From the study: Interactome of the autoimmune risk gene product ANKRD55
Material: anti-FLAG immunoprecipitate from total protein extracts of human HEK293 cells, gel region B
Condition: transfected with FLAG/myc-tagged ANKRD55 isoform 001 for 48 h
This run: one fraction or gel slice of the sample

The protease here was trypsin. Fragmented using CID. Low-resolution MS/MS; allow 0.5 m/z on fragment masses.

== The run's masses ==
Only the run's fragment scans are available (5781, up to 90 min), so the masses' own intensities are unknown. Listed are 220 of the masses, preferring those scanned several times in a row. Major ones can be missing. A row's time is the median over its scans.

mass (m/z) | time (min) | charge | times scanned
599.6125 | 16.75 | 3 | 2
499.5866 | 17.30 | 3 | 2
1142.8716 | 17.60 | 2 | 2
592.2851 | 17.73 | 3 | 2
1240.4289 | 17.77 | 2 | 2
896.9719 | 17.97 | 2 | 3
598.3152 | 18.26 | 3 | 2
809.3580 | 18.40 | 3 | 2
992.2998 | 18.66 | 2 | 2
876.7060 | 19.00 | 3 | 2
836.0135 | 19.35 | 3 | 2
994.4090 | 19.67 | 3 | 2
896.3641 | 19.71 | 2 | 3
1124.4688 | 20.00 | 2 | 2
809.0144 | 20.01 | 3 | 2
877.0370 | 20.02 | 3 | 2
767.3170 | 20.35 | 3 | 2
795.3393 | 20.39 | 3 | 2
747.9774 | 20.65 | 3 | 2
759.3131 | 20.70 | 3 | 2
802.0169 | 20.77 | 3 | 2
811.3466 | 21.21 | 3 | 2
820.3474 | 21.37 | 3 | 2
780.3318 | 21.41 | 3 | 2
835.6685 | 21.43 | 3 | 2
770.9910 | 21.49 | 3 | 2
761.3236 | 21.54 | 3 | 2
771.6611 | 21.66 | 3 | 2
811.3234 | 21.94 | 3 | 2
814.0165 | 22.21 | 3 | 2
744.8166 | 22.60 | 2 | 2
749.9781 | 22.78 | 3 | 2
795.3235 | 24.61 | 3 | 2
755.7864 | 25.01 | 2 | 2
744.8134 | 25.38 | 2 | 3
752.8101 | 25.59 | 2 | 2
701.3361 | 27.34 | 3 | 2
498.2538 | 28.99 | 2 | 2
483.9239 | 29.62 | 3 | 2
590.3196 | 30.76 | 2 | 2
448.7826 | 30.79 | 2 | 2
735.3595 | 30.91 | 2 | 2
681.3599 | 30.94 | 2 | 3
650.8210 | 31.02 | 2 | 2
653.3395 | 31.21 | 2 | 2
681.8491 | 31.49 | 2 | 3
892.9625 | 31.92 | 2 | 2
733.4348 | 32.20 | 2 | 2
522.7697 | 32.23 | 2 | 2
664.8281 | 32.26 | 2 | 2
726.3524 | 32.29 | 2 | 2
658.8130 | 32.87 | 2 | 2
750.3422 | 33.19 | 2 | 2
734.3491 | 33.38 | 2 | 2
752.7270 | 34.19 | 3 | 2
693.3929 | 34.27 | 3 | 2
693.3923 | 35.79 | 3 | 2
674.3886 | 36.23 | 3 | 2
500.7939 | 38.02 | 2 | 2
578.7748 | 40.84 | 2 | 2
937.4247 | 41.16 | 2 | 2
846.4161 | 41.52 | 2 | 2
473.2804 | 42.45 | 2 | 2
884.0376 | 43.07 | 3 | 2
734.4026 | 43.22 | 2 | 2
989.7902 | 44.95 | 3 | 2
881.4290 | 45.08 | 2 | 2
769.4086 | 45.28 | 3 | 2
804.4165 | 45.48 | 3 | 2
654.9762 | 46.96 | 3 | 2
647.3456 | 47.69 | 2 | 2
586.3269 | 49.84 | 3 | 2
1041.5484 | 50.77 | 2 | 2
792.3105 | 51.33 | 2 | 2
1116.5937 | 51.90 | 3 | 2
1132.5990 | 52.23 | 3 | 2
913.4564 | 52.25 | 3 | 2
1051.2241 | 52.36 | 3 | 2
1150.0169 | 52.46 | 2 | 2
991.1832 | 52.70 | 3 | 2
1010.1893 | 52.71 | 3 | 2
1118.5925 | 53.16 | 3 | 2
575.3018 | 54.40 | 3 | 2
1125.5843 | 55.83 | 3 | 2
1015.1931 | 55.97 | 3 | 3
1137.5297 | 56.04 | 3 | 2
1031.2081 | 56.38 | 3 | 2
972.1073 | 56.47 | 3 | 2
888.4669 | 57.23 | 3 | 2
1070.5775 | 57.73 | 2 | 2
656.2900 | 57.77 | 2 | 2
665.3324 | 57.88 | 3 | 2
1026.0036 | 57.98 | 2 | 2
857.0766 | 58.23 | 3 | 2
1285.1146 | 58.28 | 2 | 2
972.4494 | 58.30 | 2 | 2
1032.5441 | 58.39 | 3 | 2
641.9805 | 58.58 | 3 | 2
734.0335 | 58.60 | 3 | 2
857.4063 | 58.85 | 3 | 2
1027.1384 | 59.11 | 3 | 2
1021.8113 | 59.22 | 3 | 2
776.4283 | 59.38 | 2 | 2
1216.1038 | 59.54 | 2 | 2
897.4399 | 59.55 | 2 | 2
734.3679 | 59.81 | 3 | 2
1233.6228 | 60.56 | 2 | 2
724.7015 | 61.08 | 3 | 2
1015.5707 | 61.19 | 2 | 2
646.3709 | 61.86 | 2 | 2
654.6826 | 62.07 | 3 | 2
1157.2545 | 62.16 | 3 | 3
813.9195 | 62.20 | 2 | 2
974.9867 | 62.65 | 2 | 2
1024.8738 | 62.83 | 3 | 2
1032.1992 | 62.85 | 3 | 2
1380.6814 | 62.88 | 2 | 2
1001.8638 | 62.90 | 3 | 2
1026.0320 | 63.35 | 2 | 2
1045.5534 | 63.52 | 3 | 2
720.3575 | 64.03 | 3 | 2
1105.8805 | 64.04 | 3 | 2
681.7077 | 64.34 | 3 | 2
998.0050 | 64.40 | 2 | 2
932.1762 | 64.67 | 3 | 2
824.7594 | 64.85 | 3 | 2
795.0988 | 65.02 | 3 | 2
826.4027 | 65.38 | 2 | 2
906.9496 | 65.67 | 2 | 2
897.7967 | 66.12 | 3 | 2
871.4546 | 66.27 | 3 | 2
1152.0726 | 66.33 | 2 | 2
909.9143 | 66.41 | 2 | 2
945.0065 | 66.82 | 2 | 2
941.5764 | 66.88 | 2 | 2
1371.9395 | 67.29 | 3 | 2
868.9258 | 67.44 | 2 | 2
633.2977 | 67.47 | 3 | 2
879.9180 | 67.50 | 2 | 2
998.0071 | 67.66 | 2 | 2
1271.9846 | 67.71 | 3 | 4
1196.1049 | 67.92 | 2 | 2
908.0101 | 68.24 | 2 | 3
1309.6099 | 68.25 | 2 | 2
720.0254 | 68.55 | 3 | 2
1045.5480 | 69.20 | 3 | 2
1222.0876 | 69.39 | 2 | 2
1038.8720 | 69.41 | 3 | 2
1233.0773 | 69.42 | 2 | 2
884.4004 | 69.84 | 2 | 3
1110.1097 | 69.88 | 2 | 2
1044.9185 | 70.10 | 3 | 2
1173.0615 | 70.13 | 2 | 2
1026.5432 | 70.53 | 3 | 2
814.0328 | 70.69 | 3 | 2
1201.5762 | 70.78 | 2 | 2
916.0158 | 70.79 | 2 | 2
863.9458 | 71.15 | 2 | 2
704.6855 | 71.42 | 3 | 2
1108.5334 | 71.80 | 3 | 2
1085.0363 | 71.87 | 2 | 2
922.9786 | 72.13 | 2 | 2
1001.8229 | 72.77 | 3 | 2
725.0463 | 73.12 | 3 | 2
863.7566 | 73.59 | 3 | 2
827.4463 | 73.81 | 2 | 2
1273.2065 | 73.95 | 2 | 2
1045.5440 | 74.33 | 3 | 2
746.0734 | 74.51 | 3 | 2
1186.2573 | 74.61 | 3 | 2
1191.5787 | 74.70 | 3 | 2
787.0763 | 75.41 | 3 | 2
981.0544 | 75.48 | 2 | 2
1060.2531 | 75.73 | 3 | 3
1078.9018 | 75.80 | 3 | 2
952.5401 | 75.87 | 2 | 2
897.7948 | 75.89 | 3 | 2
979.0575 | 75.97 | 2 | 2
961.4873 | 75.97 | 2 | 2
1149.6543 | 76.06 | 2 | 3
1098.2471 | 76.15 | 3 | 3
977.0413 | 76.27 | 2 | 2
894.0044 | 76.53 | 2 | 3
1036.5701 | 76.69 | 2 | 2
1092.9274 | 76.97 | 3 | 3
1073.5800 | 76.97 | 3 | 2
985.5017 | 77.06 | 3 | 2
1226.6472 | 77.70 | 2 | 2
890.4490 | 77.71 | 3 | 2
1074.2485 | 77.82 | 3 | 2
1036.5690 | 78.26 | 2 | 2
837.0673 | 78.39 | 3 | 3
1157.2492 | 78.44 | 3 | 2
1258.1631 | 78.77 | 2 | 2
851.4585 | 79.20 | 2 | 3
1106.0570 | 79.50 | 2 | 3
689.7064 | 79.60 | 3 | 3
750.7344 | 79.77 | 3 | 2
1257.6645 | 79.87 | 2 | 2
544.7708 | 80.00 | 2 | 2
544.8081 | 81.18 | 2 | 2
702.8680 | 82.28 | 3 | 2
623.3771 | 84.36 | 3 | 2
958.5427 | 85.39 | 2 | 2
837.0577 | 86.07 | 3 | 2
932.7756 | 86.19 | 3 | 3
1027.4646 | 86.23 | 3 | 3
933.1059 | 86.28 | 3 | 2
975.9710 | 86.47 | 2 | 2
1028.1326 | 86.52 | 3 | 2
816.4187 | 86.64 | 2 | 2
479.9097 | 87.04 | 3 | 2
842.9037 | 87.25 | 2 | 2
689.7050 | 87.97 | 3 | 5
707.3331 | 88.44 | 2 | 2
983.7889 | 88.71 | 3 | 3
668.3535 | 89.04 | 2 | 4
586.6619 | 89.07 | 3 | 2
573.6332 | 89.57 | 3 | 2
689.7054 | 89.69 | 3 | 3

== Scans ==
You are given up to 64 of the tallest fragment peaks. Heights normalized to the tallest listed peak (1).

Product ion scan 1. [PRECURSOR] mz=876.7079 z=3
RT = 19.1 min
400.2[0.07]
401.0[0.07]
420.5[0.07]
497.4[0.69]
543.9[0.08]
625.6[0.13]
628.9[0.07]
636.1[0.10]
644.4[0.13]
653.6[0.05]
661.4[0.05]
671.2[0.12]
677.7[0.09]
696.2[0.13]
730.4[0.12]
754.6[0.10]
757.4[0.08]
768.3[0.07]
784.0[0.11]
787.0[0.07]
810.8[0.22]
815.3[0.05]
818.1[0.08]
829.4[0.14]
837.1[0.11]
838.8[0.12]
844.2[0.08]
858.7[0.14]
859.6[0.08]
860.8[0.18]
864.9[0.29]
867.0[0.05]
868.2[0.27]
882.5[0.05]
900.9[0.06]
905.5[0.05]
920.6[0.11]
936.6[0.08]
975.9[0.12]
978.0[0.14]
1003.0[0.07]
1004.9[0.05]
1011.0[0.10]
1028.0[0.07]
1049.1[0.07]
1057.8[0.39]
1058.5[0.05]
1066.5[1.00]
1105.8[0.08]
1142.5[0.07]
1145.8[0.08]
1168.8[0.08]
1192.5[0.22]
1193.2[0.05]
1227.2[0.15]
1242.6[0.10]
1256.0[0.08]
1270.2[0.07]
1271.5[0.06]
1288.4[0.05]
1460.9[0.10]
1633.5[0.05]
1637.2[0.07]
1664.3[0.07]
Labelled peaks: {"497.4": "y4", "625.6": "y5", "636.1": "b11-H2O²⁺", "671.2": "y12²⁺", "810.8": "y7", "837.1": "b15-H2O²⁺", "920.6": "y16²⁺ or y8-H2O", "978.0": "y17²⁺", "1057.8": "b19-H2O²⁺", "1066.5": "b19²⁺", "1142.5": "b10-H2O", "1168.8": "y10", "1460.9": "b13"}
Rank 1: EDGNEEDKENQGDETQGQQPPQR (90%)
From: Y-box-binding protein 1 (YBX1, P67809)

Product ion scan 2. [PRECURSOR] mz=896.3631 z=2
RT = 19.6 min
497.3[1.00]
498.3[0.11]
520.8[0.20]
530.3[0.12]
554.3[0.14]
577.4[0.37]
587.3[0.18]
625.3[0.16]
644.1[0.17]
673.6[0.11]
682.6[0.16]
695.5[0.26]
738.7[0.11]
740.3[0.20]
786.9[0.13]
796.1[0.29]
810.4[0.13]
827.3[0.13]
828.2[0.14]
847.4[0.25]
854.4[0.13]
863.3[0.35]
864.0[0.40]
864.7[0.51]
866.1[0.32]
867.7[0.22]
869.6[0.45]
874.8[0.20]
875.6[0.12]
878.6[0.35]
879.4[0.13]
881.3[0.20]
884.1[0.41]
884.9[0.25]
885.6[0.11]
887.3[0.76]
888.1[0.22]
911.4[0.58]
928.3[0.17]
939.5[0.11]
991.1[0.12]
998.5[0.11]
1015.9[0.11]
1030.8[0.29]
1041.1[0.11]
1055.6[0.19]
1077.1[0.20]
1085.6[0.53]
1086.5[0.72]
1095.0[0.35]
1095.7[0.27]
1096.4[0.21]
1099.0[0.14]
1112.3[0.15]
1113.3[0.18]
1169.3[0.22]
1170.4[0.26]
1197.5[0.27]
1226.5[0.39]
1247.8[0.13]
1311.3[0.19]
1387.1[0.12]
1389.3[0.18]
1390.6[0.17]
Labelled peaks: {"577.4": "y7", "695.5": "y17²⁺", "740.3": "y8", "854.4": "y10", "863.3": "b12-H2O", "881.3": "b12", "887.3": "parent-H2O²⁺", "911.4": "y11", "998.5": "y12", "1055.6": "y13", "1112.3": "y14", "1169.3": "y15", "1197.5": "b16-H2O", "1226.5": "y16"}
Rank 1: GGSGGSYGGGGSGGGYGGGSGSR (90%)
From: Keratin, type I cytoskeletal 9 (KRT9, P35527) (or a close relative), a common contaminant

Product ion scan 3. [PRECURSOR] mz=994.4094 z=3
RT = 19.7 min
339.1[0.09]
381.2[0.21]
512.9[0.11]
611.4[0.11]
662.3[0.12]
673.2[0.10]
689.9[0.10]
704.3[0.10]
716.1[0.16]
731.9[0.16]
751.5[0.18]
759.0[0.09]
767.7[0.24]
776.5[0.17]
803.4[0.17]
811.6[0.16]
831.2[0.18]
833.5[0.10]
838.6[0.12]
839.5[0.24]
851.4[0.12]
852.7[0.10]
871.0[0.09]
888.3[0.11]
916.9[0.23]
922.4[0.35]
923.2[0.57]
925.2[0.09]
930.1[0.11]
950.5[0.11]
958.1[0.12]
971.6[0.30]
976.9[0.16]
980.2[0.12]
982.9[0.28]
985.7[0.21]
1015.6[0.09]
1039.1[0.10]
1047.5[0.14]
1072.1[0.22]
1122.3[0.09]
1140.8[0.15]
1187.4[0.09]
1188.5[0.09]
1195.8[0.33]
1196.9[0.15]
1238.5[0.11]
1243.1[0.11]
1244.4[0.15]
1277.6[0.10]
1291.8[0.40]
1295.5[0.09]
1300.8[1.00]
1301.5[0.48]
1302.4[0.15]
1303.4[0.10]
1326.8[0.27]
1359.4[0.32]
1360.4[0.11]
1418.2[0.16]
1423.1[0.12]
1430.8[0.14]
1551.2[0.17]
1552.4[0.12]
Labelled peaks: {"381.2": "y3", "611.4": "y5", "731.9": "b19-H2O²⁺", "751.5": "y16²⁺", "776.5": "b20²⁺", "888.3": "y7", "922.4": "y33³⁺", "958.1": "y23²⁺", "982.9": "b27²⁺", "1047.5": "b28²⁺", "1072.1": "y27²⁺", "1140.8": "y28²⁺", "1188.5": "y11", "1238.5": "b15", "1291.8": "b32-H2O²⁺", "1295.5": "b16", "1300.8": "b32²⁺", "1359.4": "y14", "1360.4": "y14 M+1", "1418.2": "b34²⁺"}
Rank 1: TDNAGDQHGGGGGGGGGAGAAGGGGGGENYDDPHK (99%)
From: Heterogeneous nuclear ribonucleoprotein L (HNRNPL, P14866)

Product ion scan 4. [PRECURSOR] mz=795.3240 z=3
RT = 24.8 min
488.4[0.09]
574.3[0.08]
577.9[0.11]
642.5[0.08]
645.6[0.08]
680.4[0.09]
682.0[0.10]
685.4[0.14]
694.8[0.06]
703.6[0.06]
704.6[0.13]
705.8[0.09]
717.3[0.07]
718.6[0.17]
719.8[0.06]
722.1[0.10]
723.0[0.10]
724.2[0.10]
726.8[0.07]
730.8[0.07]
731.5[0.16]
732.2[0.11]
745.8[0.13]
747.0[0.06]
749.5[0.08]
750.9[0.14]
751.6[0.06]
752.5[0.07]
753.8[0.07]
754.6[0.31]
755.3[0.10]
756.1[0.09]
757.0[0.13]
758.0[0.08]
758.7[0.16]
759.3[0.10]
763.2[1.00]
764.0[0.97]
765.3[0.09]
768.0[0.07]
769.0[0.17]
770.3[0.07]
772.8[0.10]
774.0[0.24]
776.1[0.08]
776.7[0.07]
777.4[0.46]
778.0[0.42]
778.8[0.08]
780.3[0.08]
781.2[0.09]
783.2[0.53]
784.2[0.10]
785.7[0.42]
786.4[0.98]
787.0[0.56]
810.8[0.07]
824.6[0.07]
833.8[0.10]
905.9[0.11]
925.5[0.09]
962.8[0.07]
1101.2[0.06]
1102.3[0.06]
Labelled peaks: {"574.3": "y8", "680.4": "b18²⁺", "724.2": "y18²⁺", "752.5": "b20²⁺", "810.8": "y20²⁺", "833.8": "b21²⁺", "905.9": "b23²⁺", "925.5": "b24-H2O²⁺", "962.8": "b25²⁺"}
Rank 1: GGGGGGYGSGGSSYGSGGGSYGSGGGGGGGR (60%)
From: Keratin, type II cytoskeletal 1 (KRT1, P04264) (or a close relative), a common contaminant, if the peptide is right

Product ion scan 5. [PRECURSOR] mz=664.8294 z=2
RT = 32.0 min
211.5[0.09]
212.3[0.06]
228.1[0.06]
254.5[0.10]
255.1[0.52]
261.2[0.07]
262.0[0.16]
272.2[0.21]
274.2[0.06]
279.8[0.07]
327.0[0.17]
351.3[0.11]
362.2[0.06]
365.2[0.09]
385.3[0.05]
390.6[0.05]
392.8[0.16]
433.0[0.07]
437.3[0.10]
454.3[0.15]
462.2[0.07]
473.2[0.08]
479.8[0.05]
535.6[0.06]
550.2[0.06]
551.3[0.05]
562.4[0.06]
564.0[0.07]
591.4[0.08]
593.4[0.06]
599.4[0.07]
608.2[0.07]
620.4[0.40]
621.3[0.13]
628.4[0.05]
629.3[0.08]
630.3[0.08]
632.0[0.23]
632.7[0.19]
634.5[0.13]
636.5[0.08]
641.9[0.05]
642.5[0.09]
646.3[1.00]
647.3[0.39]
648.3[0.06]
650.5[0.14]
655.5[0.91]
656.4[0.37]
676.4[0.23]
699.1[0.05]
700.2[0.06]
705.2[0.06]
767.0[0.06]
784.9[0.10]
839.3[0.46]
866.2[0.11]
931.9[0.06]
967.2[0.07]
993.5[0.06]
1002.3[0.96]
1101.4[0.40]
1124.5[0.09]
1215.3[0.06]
Labelled peaks: {"228.1": "b2", "261.2": "y3", "327.0": "b3", "362.2": "y4", "433.0": "y5", "462.2": "a4", "473.2": "b4-NH3", "608.2": "y11²⁺", "655.5": "parent-H2O²⁺", "676.4": "y7", "839.3": "y8", "967.2": "b8", "1002.3": "y9", "1101.4": "y10"}
Rank 1: INVYYNEATGGK (99%)
From: Tubulin beta-4B chain (TUBB4B, P68371)

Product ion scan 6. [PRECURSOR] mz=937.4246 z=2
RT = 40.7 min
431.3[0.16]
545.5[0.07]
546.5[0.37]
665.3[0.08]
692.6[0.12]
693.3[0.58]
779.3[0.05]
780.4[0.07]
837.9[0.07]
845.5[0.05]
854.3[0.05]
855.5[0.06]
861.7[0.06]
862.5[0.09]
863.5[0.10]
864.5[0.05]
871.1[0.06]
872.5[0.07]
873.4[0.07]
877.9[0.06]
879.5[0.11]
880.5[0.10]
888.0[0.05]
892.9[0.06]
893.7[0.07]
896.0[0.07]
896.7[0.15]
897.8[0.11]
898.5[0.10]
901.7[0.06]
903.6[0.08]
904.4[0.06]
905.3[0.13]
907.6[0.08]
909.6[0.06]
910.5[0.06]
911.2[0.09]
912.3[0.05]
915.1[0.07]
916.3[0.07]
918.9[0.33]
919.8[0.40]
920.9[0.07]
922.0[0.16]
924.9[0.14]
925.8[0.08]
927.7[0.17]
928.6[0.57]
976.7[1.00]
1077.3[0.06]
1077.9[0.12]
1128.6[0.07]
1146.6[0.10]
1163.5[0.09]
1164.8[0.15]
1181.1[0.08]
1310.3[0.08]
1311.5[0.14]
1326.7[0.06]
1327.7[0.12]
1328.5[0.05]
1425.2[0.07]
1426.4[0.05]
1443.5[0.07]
Labelled peaks: {"431.3": "y3 or b4-NH3", "545.5": "b5-H2O", "546.5": "y4", "693.3": "y5", "779.3": "b7-H2O", "780.4": "b7-NH3", "862.5": "y7-NH3", "879.5": "y7", "898.5": "b8", "928.6": "parent-H2O²⁺", "976.7": "y8", "1077.9": "y9", "1146.6": "y10-H2O", "1163.5": "b11-H2O", "1164.8": "y10", "1311.5": "y11 or b12-NH3"}
Rank 1: QATM(ox)DFSTPSVFDQQR (99%)
From: Ankyrin repeat domain-containing protein 55 (ANKRD55, Q3KP44)

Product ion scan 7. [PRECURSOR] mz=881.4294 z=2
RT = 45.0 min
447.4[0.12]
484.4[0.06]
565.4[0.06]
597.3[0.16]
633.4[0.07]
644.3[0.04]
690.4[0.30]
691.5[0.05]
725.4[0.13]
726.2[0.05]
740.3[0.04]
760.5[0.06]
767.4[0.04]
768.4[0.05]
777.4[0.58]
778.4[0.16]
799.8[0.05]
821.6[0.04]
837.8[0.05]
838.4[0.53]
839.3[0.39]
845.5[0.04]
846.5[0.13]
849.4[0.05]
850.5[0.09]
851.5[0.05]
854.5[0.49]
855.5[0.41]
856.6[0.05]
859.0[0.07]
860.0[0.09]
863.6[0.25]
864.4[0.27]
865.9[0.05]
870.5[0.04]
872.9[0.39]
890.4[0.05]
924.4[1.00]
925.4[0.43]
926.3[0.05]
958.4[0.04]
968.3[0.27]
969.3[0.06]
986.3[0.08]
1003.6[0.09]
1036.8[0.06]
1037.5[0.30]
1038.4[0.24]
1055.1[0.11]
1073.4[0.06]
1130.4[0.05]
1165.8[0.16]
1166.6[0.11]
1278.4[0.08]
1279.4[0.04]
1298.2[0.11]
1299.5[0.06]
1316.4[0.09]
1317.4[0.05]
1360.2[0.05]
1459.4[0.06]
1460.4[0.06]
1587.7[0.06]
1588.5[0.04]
Labelled peaks: {"565.4": "y4", "597.3": "b6", "725.4": "b7", "726.2": "b7 M+1", "838.4": "b8", "872.9": "parent-H2O²⁺", "924.4": "y7", "925.4": "y7 M+1", "1037.5": "y8", "1038.4": "y8 M+1", "1587.7": "b14", "1588.5": "b14 M+1"}
Rank 1: DPAEALQLPM(ox)DYVQR (98%)
From: Phenylalanine--tRNA ligase alpha subunit (FARSA, Q9Y285)

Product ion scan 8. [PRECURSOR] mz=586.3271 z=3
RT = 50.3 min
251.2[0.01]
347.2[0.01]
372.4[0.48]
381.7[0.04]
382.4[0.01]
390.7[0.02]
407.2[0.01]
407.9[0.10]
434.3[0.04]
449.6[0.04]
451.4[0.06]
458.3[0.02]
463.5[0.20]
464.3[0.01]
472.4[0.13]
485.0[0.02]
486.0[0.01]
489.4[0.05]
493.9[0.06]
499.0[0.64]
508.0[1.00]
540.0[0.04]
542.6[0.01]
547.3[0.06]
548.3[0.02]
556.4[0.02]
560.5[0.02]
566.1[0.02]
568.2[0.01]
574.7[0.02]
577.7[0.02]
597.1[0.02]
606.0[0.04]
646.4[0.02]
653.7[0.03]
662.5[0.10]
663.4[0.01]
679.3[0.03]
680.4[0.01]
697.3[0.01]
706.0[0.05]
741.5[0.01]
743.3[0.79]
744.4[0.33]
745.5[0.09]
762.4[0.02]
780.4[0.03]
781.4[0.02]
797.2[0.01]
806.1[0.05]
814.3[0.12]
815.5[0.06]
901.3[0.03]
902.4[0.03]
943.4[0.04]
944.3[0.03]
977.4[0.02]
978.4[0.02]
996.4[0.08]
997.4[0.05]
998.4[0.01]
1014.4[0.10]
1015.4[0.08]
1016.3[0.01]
Labelled peaks: {"372.4": "y7²⁺", "407.9": "y8²⁺", "434.3": "y4", "463.5": "b8-H2O²⁺", "472.4": "b8²⁺", "489.4": "y9²⁺", "499.0": "b9-H2O²⁺", "508.0": "b9²⁺", "540.0": "y10²⁺", "606.0": "b11²⁺", "646.4": "y6", "662.5": "b12²⁺", "679.3": "b6", "680.4": "b6 M+1", "706.0": "b13²⁺", "743.3": "y7", "744.4": "y7 M+1", "780.4": "b7", "781.4": "b7 M+1", "806.1": "b15²⁺", "814.3": "y8", "815.5": "y8 M+1", "943.4": "b8", "996.4": "b9-H2O", "997.4": "b9-H2O M+1", "1014.4": "b9"}
Rank 1: IHFPLATYAPVISAEK (99%)
From: Tubulin alpha-1A chain (TUBA1A, Q71U36) (or a close relative)

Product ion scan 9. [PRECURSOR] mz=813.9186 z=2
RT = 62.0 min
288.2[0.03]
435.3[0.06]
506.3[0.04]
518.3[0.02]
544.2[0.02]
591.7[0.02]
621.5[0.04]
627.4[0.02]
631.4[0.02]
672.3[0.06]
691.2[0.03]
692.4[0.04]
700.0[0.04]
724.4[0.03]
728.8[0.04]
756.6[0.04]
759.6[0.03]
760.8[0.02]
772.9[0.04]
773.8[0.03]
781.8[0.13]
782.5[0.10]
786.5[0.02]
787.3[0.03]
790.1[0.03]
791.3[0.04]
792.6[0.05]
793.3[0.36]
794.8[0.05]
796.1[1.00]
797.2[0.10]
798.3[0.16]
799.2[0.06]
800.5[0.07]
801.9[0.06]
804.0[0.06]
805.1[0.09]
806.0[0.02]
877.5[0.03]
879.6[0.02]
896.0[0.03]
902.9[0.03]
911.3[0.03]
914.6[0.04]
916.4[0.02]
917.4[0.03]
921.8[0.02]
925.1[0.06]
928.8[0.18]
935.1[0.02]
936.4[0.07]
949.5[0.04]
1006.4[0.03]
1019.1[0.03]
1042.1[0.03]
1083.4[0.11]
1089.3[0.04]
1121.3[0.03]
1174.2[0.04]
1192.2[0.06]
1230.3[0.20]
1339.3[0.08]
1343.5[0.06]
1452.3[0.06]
Labelled peaks: {"506.3": "y4", "544.2": "b5", "672.3": "y11²⁺", "691.2": "b6", "692.4": "y6", "728.8": "y12²⁺", "917.4": "b8-H2O", "935.1": "b8", "936.4": "y8", "1006.4": "b9", "1083.4": "y9", "1121.3": "b10", "1230.3": "y10", "1339.3": "b12", "1343.5": "y11"}
Rank 1: GLLLFM(ox)DEADAFLR (99%)
From: ATPase family AAA domain-containing protein 3B (ATAD3B, Q5T9A4)

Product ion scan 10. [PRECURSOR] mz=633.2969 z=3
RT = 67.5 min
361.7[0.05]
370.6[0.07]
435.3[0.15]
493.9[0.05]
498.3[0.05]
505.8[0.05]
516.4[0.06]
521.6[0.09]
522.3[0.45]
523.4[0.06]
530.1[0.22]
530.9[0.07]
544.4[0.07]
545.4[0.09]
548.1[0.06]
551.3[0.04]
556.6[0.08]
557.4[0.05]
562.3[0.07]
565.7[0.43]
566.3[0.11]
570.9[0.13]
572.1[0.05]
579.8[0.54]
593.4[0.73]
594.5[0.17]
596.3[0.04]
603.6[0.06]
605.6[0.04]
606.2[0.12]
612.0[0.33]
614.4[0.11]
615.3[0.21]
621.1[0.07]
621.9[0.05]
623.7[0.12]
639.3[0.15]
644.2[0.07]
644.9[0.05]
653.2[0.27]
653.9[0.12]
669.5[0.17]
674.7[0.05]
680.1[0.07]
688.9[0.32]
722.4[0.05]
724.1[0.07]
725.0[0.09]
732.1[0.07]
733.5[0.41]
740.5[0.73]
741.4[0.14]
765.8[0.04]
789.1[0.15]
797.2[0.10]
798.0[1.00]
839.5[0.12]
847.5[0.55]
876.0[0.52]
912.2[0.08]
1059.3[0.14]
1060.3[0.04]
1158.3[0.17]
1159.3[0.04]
Labelled peaks: {"435.3": "y3", "493.9": "y8²⁺", "522.3": "y4", "523.4": "y4 M+1", "530.1": "b9²⁺", "551.3": "y9²⁺", "570.9": "b10-H2O²⁺", "579.8": "b10²⁺", "593.4": "y5", "594.5": "y5 M+1", "653.2": "b11²⁺", "669.5": "y11²⁺", "688.9": "b12²⁺", "722.4": "y6-H2O", "733.5": "y12²⁺", "740.5": "y6", "741.4": "y6 M+1", "797.2": "b7 or b14-H2O²⁺", "798.0": "y13²⁺", "839.5": "y7", "847.5": "y14²⁺", "876.0": "y15²⁺", "912.2": "b8", "1059.3": "b9", "1060.3": "b9 M+1", "1158.3": "b10", "1159.3": "b10 M+1"}
Rank 1: FGVEQDVDM(ox)VFASFIR + a sodium ion in place of a proton (+21.982 Da) (site open) (90%)
From: Pyruvate kinase PKM (PKM, P14618)

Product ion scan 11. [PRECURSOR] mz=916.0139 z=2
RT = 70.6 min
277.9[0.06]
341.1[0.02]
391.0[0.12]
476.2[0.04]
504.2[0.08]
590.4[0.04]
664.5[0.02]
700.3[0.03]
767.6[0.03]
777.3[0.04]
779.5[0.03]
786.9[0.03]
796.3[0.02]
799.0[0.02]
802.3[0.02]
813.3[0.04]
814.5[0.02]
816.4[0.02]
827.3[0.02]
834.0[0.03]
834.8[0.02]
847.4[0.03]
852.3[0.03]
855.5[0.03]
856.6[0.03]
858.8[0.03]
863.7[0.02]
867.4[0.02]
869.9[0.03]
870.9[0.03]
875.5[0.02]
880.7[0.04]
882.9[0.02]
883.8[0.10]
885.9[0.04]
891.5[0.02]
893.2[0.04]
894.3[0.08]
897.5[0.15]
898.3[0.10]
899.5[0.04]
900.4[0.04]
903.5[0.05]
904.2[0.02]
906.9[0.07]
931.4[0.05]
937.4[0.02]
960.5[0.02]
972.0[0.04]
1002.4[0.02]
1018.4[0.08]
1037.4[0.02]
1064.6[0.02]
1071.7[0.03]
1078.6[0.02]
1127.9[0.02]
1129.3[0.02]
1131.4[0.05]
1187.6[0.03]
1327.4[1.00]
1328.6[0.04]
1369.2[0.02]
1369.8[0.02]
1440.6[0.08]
Labelled peaks: {"277.9": "b2", "391.0": "b3", "476.2": "a4", "504.2": "b4", "700.3": "b6", "777.3": "y14²⁺", "796.3": "b7-NH3", "813.3": "b7", "814.5": "b7 M+1", "816.4": "y7", "900.4": "b8", "906.9": "parent-H2O²⁺", "931.4": "y8", "1018.4": "y9", "1131.4": "y10", "1327.4": "y12", "1328.6": "y12 M+1", "1440.6": "y13"}
Rank 1: YNIIPVLSDILQESVK (99%)
From: V-type proton ATPase subunit H (ATP6V1H, Q9UI12)

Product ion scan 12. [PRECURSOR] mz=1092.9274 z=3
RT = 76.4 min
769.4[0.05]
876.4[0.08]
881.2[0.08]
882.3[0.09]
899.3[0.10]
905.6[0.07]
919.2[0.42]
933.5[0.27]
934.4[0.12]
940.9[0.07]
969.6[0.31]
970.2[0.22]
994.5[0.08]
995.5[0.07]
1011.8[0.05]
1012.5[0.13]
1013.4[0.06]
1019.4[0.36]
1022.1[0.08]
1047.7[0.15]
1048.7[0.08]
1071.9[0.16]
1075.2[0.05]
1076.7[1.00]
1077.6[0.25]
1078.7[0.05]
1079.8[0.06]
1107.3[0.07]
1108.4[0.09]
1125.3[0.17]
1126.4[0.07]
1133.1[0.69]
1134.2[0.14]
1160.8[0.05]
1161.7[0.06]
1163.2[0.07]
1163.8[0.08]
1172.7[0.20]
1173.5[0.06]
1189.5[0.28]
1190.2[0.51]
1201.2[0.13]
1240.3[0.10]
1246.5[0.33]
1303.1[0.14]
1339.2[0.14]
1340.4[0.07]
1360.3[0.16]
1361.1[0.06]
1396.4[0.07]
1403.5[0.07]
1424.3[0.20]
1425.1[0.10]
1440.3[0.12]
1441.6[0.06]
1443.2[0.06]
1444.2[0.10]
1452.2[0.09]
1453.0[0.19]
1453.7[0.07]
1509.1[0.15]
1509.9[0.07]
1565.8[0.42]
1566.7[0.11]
Labelled peaks: {"876.4": "y8", "882.3": "b8-NH3", "899.3": "b8", "919.2": "y18²⁺", "933.5": "y9", "934.4": "y9 M+1", "969.6": "y19²⁺", "994.5": "b9-H2O", "1012.5": "b9", "1013.4": "b9 M+1", "1019.4": "y20²⁺", "1076.7": "y21²⁺", "1125.3": "b10", "1126.4": "b10 M+1", "1133.1": "y22²⁺", "1172.7": "b22²⁺", "1189.5": "y23²⁺", "1201.2": "b23²⁺", "1240.3": "b11", "1246.5": "y24²⁺", "1303.1": "y25²⁺", "1360.3": "y26²⁺", "1424.3": "y27²⁺", "1453.0": "b28²⁺", "1509.1": "b29²⁺", "1565.8": "b30²⁺"}
Rank 1: SENVQDLLLLDVTPLSLGIETAGGVM(ox)TVLIK with a sodium ion in place of a proton (+21.982 Da); the site is not settled (40%)
From: Heat shock cognate 71 kDa protein (HSPA8, P11142), if the peptide is right

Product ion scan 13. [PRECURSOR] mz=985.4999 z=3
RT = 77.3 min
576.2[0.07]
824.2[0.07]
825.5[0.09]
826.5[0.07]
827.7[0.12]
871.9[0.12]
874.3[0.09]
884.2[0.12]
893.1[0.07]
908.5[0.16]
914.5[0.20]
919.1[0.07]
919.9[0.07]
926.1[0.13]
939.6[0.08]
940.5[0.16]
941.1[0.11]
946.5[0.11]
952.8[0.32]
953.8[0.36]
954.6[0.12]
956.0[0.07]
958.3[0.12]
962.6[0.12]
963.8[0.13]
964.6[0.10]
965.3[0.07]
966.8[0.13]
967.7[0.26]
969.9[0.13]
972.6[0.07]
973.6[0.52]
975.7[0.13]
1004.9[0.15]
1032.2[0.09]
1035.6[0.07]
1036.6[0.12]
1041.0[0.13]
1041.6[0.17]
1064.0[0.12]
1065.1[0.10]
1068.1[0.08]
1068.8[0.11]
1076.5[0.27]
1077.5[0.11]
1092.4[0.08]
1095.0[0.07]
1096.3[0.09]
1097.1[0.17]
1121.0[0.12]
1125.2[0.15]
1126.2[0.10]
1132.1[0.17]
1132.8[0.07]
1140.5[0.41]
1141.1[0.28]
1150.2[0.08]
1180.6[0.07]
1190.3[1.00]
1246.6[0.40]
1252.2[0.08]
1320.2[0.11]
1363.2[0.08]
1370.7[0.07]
Labelled peaks: {"576.2": "b5", "874.3": "b8", "939.6": "y7", "941.1": "y15²⁺", "952.8": "y24³⁺", "1041.0": "y17²⁺", "1076.5": "y18²⁺", "1140.5": "y19²⁺", "1190.3": "y20²⁺", "1246.6": "y21²⁺", "1320.2": "y22²⁺", "1370.7": "y23²⁺"}
Rank 1: VDTM(ox)IVQAISLLDDLDKELNNYIM(ox)R (99%)
From: Nucleolar protein 58 (NOP58, Q9Y2X3)

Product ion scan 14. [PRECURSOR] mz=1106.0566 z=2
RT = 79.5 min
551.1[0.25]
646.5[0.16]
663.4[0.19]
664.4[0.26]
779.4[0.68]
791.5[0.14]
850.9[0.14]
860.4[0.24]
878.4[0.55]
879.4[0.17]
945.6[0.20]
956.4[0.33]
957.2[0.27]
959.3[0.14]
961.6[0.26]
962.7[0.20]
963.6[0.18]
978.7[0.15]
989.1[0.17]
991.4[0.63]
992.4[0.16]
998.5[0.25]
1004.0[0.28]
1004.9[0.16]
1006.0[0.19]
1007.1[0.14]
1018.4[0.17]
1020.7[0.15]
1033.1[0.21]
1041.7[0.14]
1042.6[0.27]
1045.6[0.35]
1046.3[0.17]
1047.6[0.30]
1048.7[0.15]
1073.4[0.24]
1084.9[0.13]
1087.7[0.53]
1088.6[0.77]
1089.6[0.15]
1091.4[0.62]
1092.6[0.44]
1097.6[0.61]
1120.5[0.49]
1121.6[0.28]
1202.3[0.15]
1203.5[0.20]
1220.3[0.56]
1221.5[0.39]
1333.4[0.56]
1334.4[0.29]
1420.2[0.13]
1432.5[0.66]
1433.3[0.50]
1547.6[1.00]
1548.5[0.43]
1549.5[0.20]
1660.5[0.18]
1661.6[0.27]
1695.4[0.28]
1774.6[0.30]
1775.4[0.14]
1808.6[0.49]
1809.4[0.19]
Labelled peaks: {"551.1": "b5", "663.4": "y6", "664.4": "b6", "779.4": "b7", "791.5": "y7", "860.4": "b8-H2O", "878.4": "b8", "879.4": "b8 M+1", "956.4": "y17²⁺", "991.4": "b9", "992.4": "b9 M+1", "1020.7": "y18²⁺", "1073.4": "y10-H2O", "1091.4": "y10", "1092.6": "y10 M+1", "1120.5": "b10", "1121.6": "b10 M+1", "1203.5": "y11-NH3", "1220.3": "y11", "1333.4": "y12", "1334.4": "y12 M+1", "1432.5": "y13", "1547.6": "y14", "1660.5": "y15", "1695.4": "b15", "1774.6": "y16", "1808.6": "b16", "1809.4": "b16 M+1"}
Rank 1: LGEHNIDVLEGNEQFINAAK (99%)
From: Trypsin (P00761, Sus scrofa), a common contaminant

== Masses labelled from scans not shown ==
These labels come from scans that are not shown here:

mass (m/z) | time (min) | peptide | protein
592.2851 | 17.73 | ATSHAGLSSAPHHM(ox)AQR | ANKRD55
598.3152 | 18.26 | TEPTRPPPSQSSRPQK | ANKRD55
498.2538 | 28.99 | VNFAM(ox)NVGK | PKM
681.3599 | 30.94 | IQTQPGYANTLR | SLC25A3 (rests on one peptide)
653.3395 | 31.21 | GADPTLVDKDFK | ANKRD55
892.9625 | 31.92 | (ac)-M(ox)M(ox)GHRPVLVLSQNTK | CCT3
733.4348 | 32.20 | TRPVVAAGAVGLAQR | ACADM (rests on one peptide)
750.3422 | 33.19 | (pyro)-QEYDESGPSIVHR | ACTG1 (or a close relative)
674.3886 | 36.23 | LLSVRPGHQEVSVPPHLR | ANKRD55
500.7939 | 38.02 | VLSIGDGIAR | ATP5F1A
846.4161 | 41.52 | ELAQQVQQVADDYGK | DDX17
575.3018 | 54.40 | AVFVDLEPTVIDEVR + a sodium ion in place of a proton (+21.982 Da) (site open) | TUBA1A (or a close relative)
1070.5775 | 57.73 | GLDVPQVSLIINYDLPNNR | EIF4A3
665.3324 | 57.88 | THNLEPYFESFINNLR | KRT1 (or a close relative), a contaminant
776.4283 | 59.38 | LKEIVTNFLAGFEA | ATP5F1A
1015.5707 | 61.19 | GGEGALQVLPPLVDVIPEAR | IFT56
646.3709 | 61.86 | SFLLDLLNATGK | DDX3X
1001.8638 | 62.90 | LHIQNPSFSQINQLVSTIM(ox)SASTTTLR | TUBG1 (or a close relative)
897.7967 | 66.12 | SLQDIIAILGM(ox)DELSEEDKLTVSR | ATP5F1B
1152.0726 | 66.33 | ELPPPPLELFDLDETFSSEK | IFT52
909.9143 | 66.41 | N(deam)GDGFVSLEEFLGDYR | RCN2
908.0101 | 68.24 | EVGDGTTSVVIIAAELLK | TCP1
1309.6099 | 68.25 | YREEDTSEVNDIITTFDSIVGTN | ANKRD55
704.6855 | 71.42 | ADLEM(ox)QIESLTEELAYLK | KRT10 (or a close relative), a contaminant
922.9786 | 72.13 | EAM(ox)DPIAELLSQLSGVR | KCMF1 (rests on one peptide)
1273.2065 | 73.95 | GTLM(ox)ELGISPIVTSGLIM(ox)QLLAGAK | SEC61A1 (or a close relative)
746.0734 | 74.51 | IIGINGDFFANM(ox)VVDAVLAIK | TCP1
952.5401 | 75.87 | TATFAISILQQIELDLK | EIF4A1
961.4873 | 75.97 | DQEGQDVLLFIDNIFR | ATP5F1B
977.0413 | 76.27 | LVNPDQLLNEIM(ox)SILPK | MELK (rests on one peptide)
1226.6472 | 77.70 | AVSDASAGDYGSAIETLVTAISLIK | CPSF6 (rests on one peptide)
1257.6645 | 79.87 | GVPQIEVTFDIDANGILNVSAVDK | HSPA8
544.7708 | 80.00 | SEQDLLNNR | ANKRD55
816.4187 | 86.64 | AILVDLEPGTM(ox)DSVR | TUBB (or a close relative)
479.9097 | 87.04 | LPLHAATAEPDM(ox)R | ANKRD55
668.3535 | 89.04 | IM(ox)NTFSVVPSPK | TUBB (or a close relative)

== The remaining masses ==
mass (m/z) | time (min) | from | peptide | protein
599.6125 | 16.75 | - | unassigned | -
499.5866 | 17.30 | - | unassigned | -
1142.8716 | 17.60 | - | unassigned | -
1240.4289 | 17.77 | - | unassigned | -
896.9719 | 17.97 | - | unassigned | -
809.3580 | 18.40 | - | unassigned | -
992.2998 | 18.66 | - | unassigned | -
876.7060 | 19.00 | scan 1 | EDGNEEDKENQGDETQGQQPPQR | YBX1
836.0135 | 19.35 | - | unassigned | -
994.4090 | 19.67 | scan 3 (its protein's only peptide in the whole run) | TDNAGDQHGGGGGGGGGAGAAGGGGGGENYDDPHK | HNRNPL (rests on one peptide)
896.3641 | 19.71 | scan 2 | GGSGGSYGGGGSGGGYGGGSGSR | KRT9 (or a close relative), a contaminant
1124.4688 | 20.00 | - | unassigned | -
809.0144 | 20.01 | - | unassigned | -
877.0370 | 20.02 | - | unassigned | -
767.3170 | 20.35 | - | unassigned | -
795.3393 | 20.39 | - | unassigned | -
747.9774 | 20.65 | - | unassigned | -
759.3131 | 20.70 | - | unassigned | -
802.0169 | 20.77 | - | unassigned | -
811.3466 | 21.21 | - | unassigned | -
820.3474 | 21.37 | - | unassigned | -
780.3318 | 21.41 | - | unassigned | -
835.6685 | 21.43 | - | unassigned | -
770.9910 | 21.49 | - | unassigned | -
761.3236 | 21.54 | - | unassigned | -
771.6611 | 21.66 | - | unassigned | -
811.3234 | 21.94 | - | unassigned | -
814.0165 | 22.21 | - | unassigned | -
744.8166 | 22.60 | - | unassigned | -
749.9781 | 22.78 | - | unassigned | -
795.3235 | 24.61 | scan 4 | GGGGGGYGSGGSSYGSGGGSYGSGGGGGGGR (uncertain) | KRT1 (or a close relative), a contaminant, if the peptide is right
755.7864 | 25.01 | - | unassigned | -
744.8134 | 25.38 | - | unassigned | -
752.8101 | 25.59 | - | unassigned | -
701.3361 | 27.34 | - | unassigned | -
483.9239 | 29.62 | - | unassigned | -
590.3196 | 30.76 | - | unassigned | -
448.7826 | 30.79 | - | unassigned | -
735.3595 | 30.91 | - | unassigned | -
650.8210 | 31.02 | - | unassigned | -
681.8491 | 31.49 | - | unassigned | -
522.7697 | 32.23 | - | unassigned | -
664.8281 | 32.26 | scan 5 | INVYYNEATGGK | TUBB4B
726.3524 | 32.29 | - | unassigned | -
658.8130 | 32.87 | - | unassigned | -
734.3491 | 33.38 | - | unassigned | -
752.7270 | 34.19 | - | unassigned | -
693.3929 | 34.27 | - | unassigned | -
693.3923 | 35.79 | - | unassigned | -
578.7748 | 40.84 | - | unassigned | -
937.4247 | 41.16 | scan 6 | QATM(ox)DFSTPSVFDQQR | ANKRD55
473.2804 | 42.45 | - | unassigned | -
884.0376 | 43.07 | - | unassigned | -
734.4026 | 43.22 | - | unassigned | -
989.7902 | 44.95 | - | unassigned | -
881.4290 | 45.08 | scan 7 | DPAEALQLPM(ox)DYVQR | FARSA
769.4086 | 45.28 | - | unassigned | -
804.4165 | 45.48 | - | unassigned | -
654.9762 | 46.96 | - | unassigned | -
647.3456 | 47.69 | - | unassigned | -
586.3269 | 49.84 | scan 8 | IHFPLATYAPVISAEK | TUBA1A (or a close relative)
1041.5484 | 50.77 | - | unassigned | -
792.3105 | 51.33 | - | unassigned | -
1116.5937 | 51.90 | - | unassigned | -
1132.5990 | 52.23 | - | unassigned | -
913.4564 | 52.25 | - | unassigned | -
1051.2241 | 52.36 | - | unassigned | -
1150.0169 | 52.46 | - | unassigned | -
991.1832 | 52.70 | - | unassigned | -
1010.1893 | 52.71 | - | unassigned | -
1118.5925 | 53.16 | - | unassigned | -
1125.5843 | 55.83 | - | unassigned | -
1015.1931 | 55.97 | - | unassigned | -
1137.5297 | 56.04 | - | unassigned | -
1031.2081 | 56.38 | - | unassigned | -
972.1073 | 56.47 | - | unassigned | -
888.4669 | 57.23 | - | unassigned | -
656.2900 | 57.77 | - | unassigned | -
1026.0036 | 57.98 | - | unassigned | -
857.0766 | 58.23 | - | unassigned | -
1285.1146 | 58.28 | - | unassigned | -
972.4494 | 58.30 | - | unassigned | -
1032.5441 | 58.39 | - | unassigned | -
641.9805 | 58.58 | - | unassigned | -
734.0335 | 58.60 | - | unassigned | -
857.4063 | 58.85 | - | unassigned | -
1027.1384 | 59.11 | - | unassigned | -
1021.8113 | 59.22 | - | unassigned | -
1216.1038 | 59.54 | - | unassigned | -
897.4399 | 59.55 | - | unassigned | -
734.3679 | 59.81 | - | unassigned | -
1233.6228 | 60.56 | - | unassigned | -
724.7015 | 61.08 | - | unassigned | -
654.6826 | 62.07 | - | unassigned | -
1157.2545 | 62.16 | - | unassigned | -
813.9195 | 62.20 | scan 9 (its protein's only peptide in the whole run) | GLLLFM(ox)DEADAFLR | ATAD3B (rests on one peptide)
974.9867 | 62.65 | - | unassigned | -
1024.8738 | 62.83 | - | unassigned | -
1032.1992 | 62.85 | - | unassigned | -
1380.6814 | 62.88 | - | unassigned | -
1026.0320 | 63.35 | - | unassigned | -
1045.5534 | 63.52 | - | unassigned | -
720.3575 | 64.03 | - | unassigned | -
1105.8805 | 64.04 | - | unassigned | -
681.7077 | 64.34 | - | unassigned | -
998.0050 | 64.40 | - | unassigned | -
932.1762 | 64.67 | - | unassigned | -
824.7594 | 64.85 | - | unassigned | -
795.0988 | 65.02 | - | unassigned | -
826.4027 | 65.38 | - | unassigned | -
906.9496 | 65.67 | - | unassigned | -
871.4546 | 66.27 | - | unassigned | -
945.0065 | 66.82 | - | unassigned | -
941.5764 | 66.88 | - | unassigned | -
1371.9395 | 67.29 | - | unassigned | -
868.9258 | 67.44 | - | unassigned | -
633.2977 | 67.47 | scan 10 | FGVEQDVDM(ox)VFASFIR, carrying a sodium ion in place of a proton (+21.982 Da) at an undetermined site | PKM
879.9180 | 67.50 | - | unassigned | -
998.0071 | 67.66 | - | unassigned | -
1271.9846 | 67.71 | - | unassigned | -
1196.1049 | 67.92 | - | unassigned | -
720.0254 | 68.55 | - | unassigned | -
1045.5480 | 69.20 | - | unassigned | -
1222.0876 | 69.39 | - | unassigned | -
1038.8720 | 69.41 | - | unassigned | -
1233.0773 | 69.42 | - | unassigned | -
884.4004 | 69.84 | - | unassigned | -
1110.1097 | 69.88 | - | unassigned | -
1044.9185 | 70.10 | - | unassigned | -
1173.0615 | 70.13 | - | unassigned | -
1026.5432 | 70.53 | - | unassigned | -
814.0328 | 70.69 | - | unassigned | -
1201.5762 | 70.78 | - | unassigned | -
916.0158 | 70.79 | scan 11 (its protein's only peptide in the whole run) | YNIIPVLSDILQESVK | ATP6V1H (rests on one peptide)
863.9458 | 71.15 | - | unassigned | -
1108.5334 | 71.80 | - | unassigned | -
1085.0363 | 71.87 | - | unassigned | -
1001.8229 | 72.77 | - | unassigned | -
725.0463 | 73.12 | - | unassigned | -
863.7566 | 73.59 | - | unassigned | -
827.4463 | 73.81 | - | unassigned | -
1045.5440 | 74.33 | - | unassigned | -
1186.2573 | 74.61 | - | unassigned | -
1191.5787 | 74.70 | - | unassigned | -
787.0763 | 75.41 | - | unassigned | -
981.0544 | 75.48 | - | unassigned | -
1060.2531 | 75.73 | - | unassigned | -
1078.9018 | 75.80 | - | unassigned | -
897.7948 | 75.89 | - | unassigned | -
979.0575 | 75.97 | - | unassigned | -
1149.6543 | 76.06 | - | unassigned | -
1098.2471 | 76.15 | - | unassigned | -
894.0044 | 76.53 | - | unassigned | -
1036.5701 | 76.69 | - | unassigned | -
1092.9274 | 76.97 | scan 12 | SENVQDLLLLDVTPLSLGIETAGGVM(ox)TVLIK + a sodium ion in place of a proton (+21.982 Da) (site open) (only a guess) | HSPA8, if the peptide is right
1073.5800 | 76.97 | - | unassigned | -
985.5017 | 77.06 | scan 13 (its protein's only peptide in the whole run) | VDTM(ox)IVQAISLLDDLDKELNNYIM(ox)R | NOP58 (rests on one peptide)
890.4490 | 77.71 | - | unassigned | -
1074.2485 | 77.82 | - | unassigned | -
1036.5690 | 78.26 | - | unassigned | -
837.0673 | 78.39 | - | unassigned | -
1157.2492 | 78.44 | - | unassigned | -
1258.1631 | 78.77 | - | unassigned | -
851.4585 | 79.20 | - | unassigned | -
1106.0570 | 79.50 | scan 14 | LGEHNIDVLEGNEQFINAAK | Trypsin (P00761) of Sus scrofa, a contaminant
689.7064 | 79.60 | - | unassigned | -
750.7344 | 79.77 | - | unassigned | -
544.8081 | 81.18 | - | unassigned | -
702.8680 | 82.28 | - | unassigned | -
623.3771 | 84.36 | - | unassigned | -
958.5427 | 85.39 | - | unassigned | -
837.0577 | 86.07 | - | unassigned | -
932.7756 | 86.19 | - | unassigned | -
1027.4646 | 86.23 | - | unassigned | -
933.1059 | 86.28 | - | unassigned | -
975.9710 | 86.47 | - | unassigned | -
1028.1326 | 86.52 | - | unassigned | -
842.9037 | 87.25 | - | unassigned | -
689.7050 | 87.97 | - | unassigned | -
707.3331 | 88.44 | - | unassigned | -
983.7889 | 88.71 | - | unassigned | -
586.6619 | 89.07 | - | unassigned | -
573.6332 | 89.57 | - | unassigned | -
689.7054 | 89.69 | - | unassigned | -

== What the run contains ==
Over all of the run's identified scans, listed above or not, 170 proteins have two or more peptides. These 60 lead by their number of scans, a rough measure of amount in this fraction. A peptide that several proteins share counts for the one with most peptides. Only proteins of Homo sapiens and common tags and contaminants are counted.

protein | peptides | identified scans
Ankyrin repeat domain-containing protein 55 (ANKRD55, Q3KP44) | 61 | 121
Tubulin alpha-1A chain (TUBA1A, Q71U36) (or a close relative) | 26 | 77
Trypsin (P00761, Sus scrofa), a common contaminant | 11 | 75
Tubulin beta chain (TUBB, P07437) | 27 | 73
Heat shock 70 kDa protein 1A (HSPA1A, P0DMV8) | 30 | 72
Keratin, type I cytoskeletal 10 (KRT10, P13645), a common contaminant | 31 | 39
Eukaryotic initiation factor 4A-I (EIF4A1, P60842) | 24 | 35
Keratin, type II cytoskeletal 1 (KRT1, P04264), a common contaminant | 27 | 34
Heat shock cognate 71 kDa protein (HSPA8, P11142) | 21 | 33
60 kDa heat shock protein, mitochondrial (HSPD1, P10809) | 21 | 27
ATP synthase F(1) complex subunit alpha, mitochondrial (ATP5F1A, P25705) | 21 | 27
T-complex protein 1 subunit alpha (TCP1, P17987) | 19 | 26
Pyruvate kinase PKM (PKM, P14618) | 20 | 25
Elongation factor 1-alpha 1 (EEF1A1, P68104) (or a close relative) | 9 | 24
ATP synthase F(1) complex subunit beta, mitochondrial (ATP5F1B, P06576) | 18 | 23
Keratin, type I cytoskeletal 9 (KRT9, P35527), a common contaminant | 16 | 22
Electrogenic aspartate/glutamate antiporter SLC25A13, mitochondrial (SLC25A13, Q9UJS0) | 19 | 21
RuvB-like 1 (RUVBL1, Q9Y265) | 15 | 18
Actin, cytoplasmic 2 (ACTG1, P63261) (or a close relative) | 10 | 17
T-complex protein 1 subunit theta (CCT8, P50990) | 15 | 16
RuvB-like 2 (RUVBL2, Q9Y230) | 14 | 16
Keratin, type II cytoskeletal 2 epidermal (KRT2, P35908), a common contaminant | 15 | 15
Heterogeneous nuclear ribonucleoprotein K (HNRNPK, P61978) | 14 | 15
T-complex protein 1 subunit delta (CCT4, P50991) | 13 | 15
Dolichyl-diphosphooligosaccharide--protein glycosyltransferase subunit 1 (RPN1, P04843) | 14 | 14
Aspartate--tRNA ligase, cytoplasmic (DARS1, P14868) | 13 | 14
T-complex protein 1 subunit beta (CCT2, P78371) | 12 | 14
Dolichyl-diphosphooligosaccharide--protein glycosyltransferase subunit 2 (RPN2, P04844) | 11 | 13
Elongation factor Tu, mitochondrial (TUFM, P49411) | 11 | 12
Cytochrome b-c1 complex subunit 2, mitochondrial (UQCRC2, P22695) | 10 | 12
T-complex protein 1 subunit epsilon (CCT5, P48643) | 11 | 11
ATPase family AAA domain-containing protein 3A (ATAD3A, Q9NVI7) | 10 | 11
Serine/threonine-protein phosphatase 2A 65 kDa regulatory subunit A alpha isoform (PPP2R1A, P30153) | 10 | 11
Phenylalanine--tRNA ligase alpha subunit (FARSA, Q9Y285) | 10 | 11
D-3-phosphoglycerate dehydrogenase (PHGDH, O43175) | 10 | 11
T-complex protein 1 subunit gamma (CCT3, P49368) | 9 | 11
RNA-splicing ligase RtcB homolog (RTCB, Q9Y3I0) | 9 | 11
DnaJ homolog subfamily A member 1 (DNAJA1, P31689) | 8 | 11
Stress-70 protein, mitochondrial (HSPA9, P38646) | 9 | 10
Probable ATP-dependent RNA helicase DDX17 (DDX17, Q92841) | 9 | 10
T-complex protein 1 subunit zeta (CCT6A, P40227) | 8 | 10
T-complex protein 1 subunit eta (CCT7, Q99832) | 9 | 9
Eukaryotic initiation factor 4A-III (EIF4A3, P38919) | 8 | 9
Apoptosis-inducing factor 1, mitochondrial (AIFM1, O95831) | 8 | 8
Arginine--tRNA ligase, cytoplasmic (RARS1, P54136) | 8 | 8
Intraflagellar transport protein 74 homolog (IFT74, Q96LB3) | 8 | 8
ATP-dependent RNA helicase DDX39A (DDX39A, O00148) | 7 | 8
ATP-binding cassette sub-family D member 3 (ABCD3, P28288) | 6 | 8
Serpin H1 (SERPINH1, P50454) | 6 | 8
Adenosylhomocysteinase (AHCY, P23526) | 7 | 7
FAS-associated factor 2 (FAF2, Q96CS3) | 6 | 7
Insulin receptor substrate 4 (IRS4, O14654) | 6 | 7
Intraflagellar transport protein 56 (IFT56, A0AVF1) | 6 | 7
Poly(rC)-binding protein 1 (PCBP1, Q15365) | 5 | 7
Tubulin gamma-1 chain (TUBG1, P23258) | 5 | 7
Reticulocalbin-2 (RCN2, Q14257) | 5 | 7
Polyadenylate-binding protein 1 (PABPC1, P11940) (or a close relative) | 6 | 6
RNA-binding protein 39 (RBM39, Q14498) | 6 | 6
Heterogeneous nuclear ribonucleoprotein M (HNRNPM, P52272) | 6 | 6
Phenylalanine--tRNA ligase beta subunit (FARSB, Q9NSD9) | 6 | 6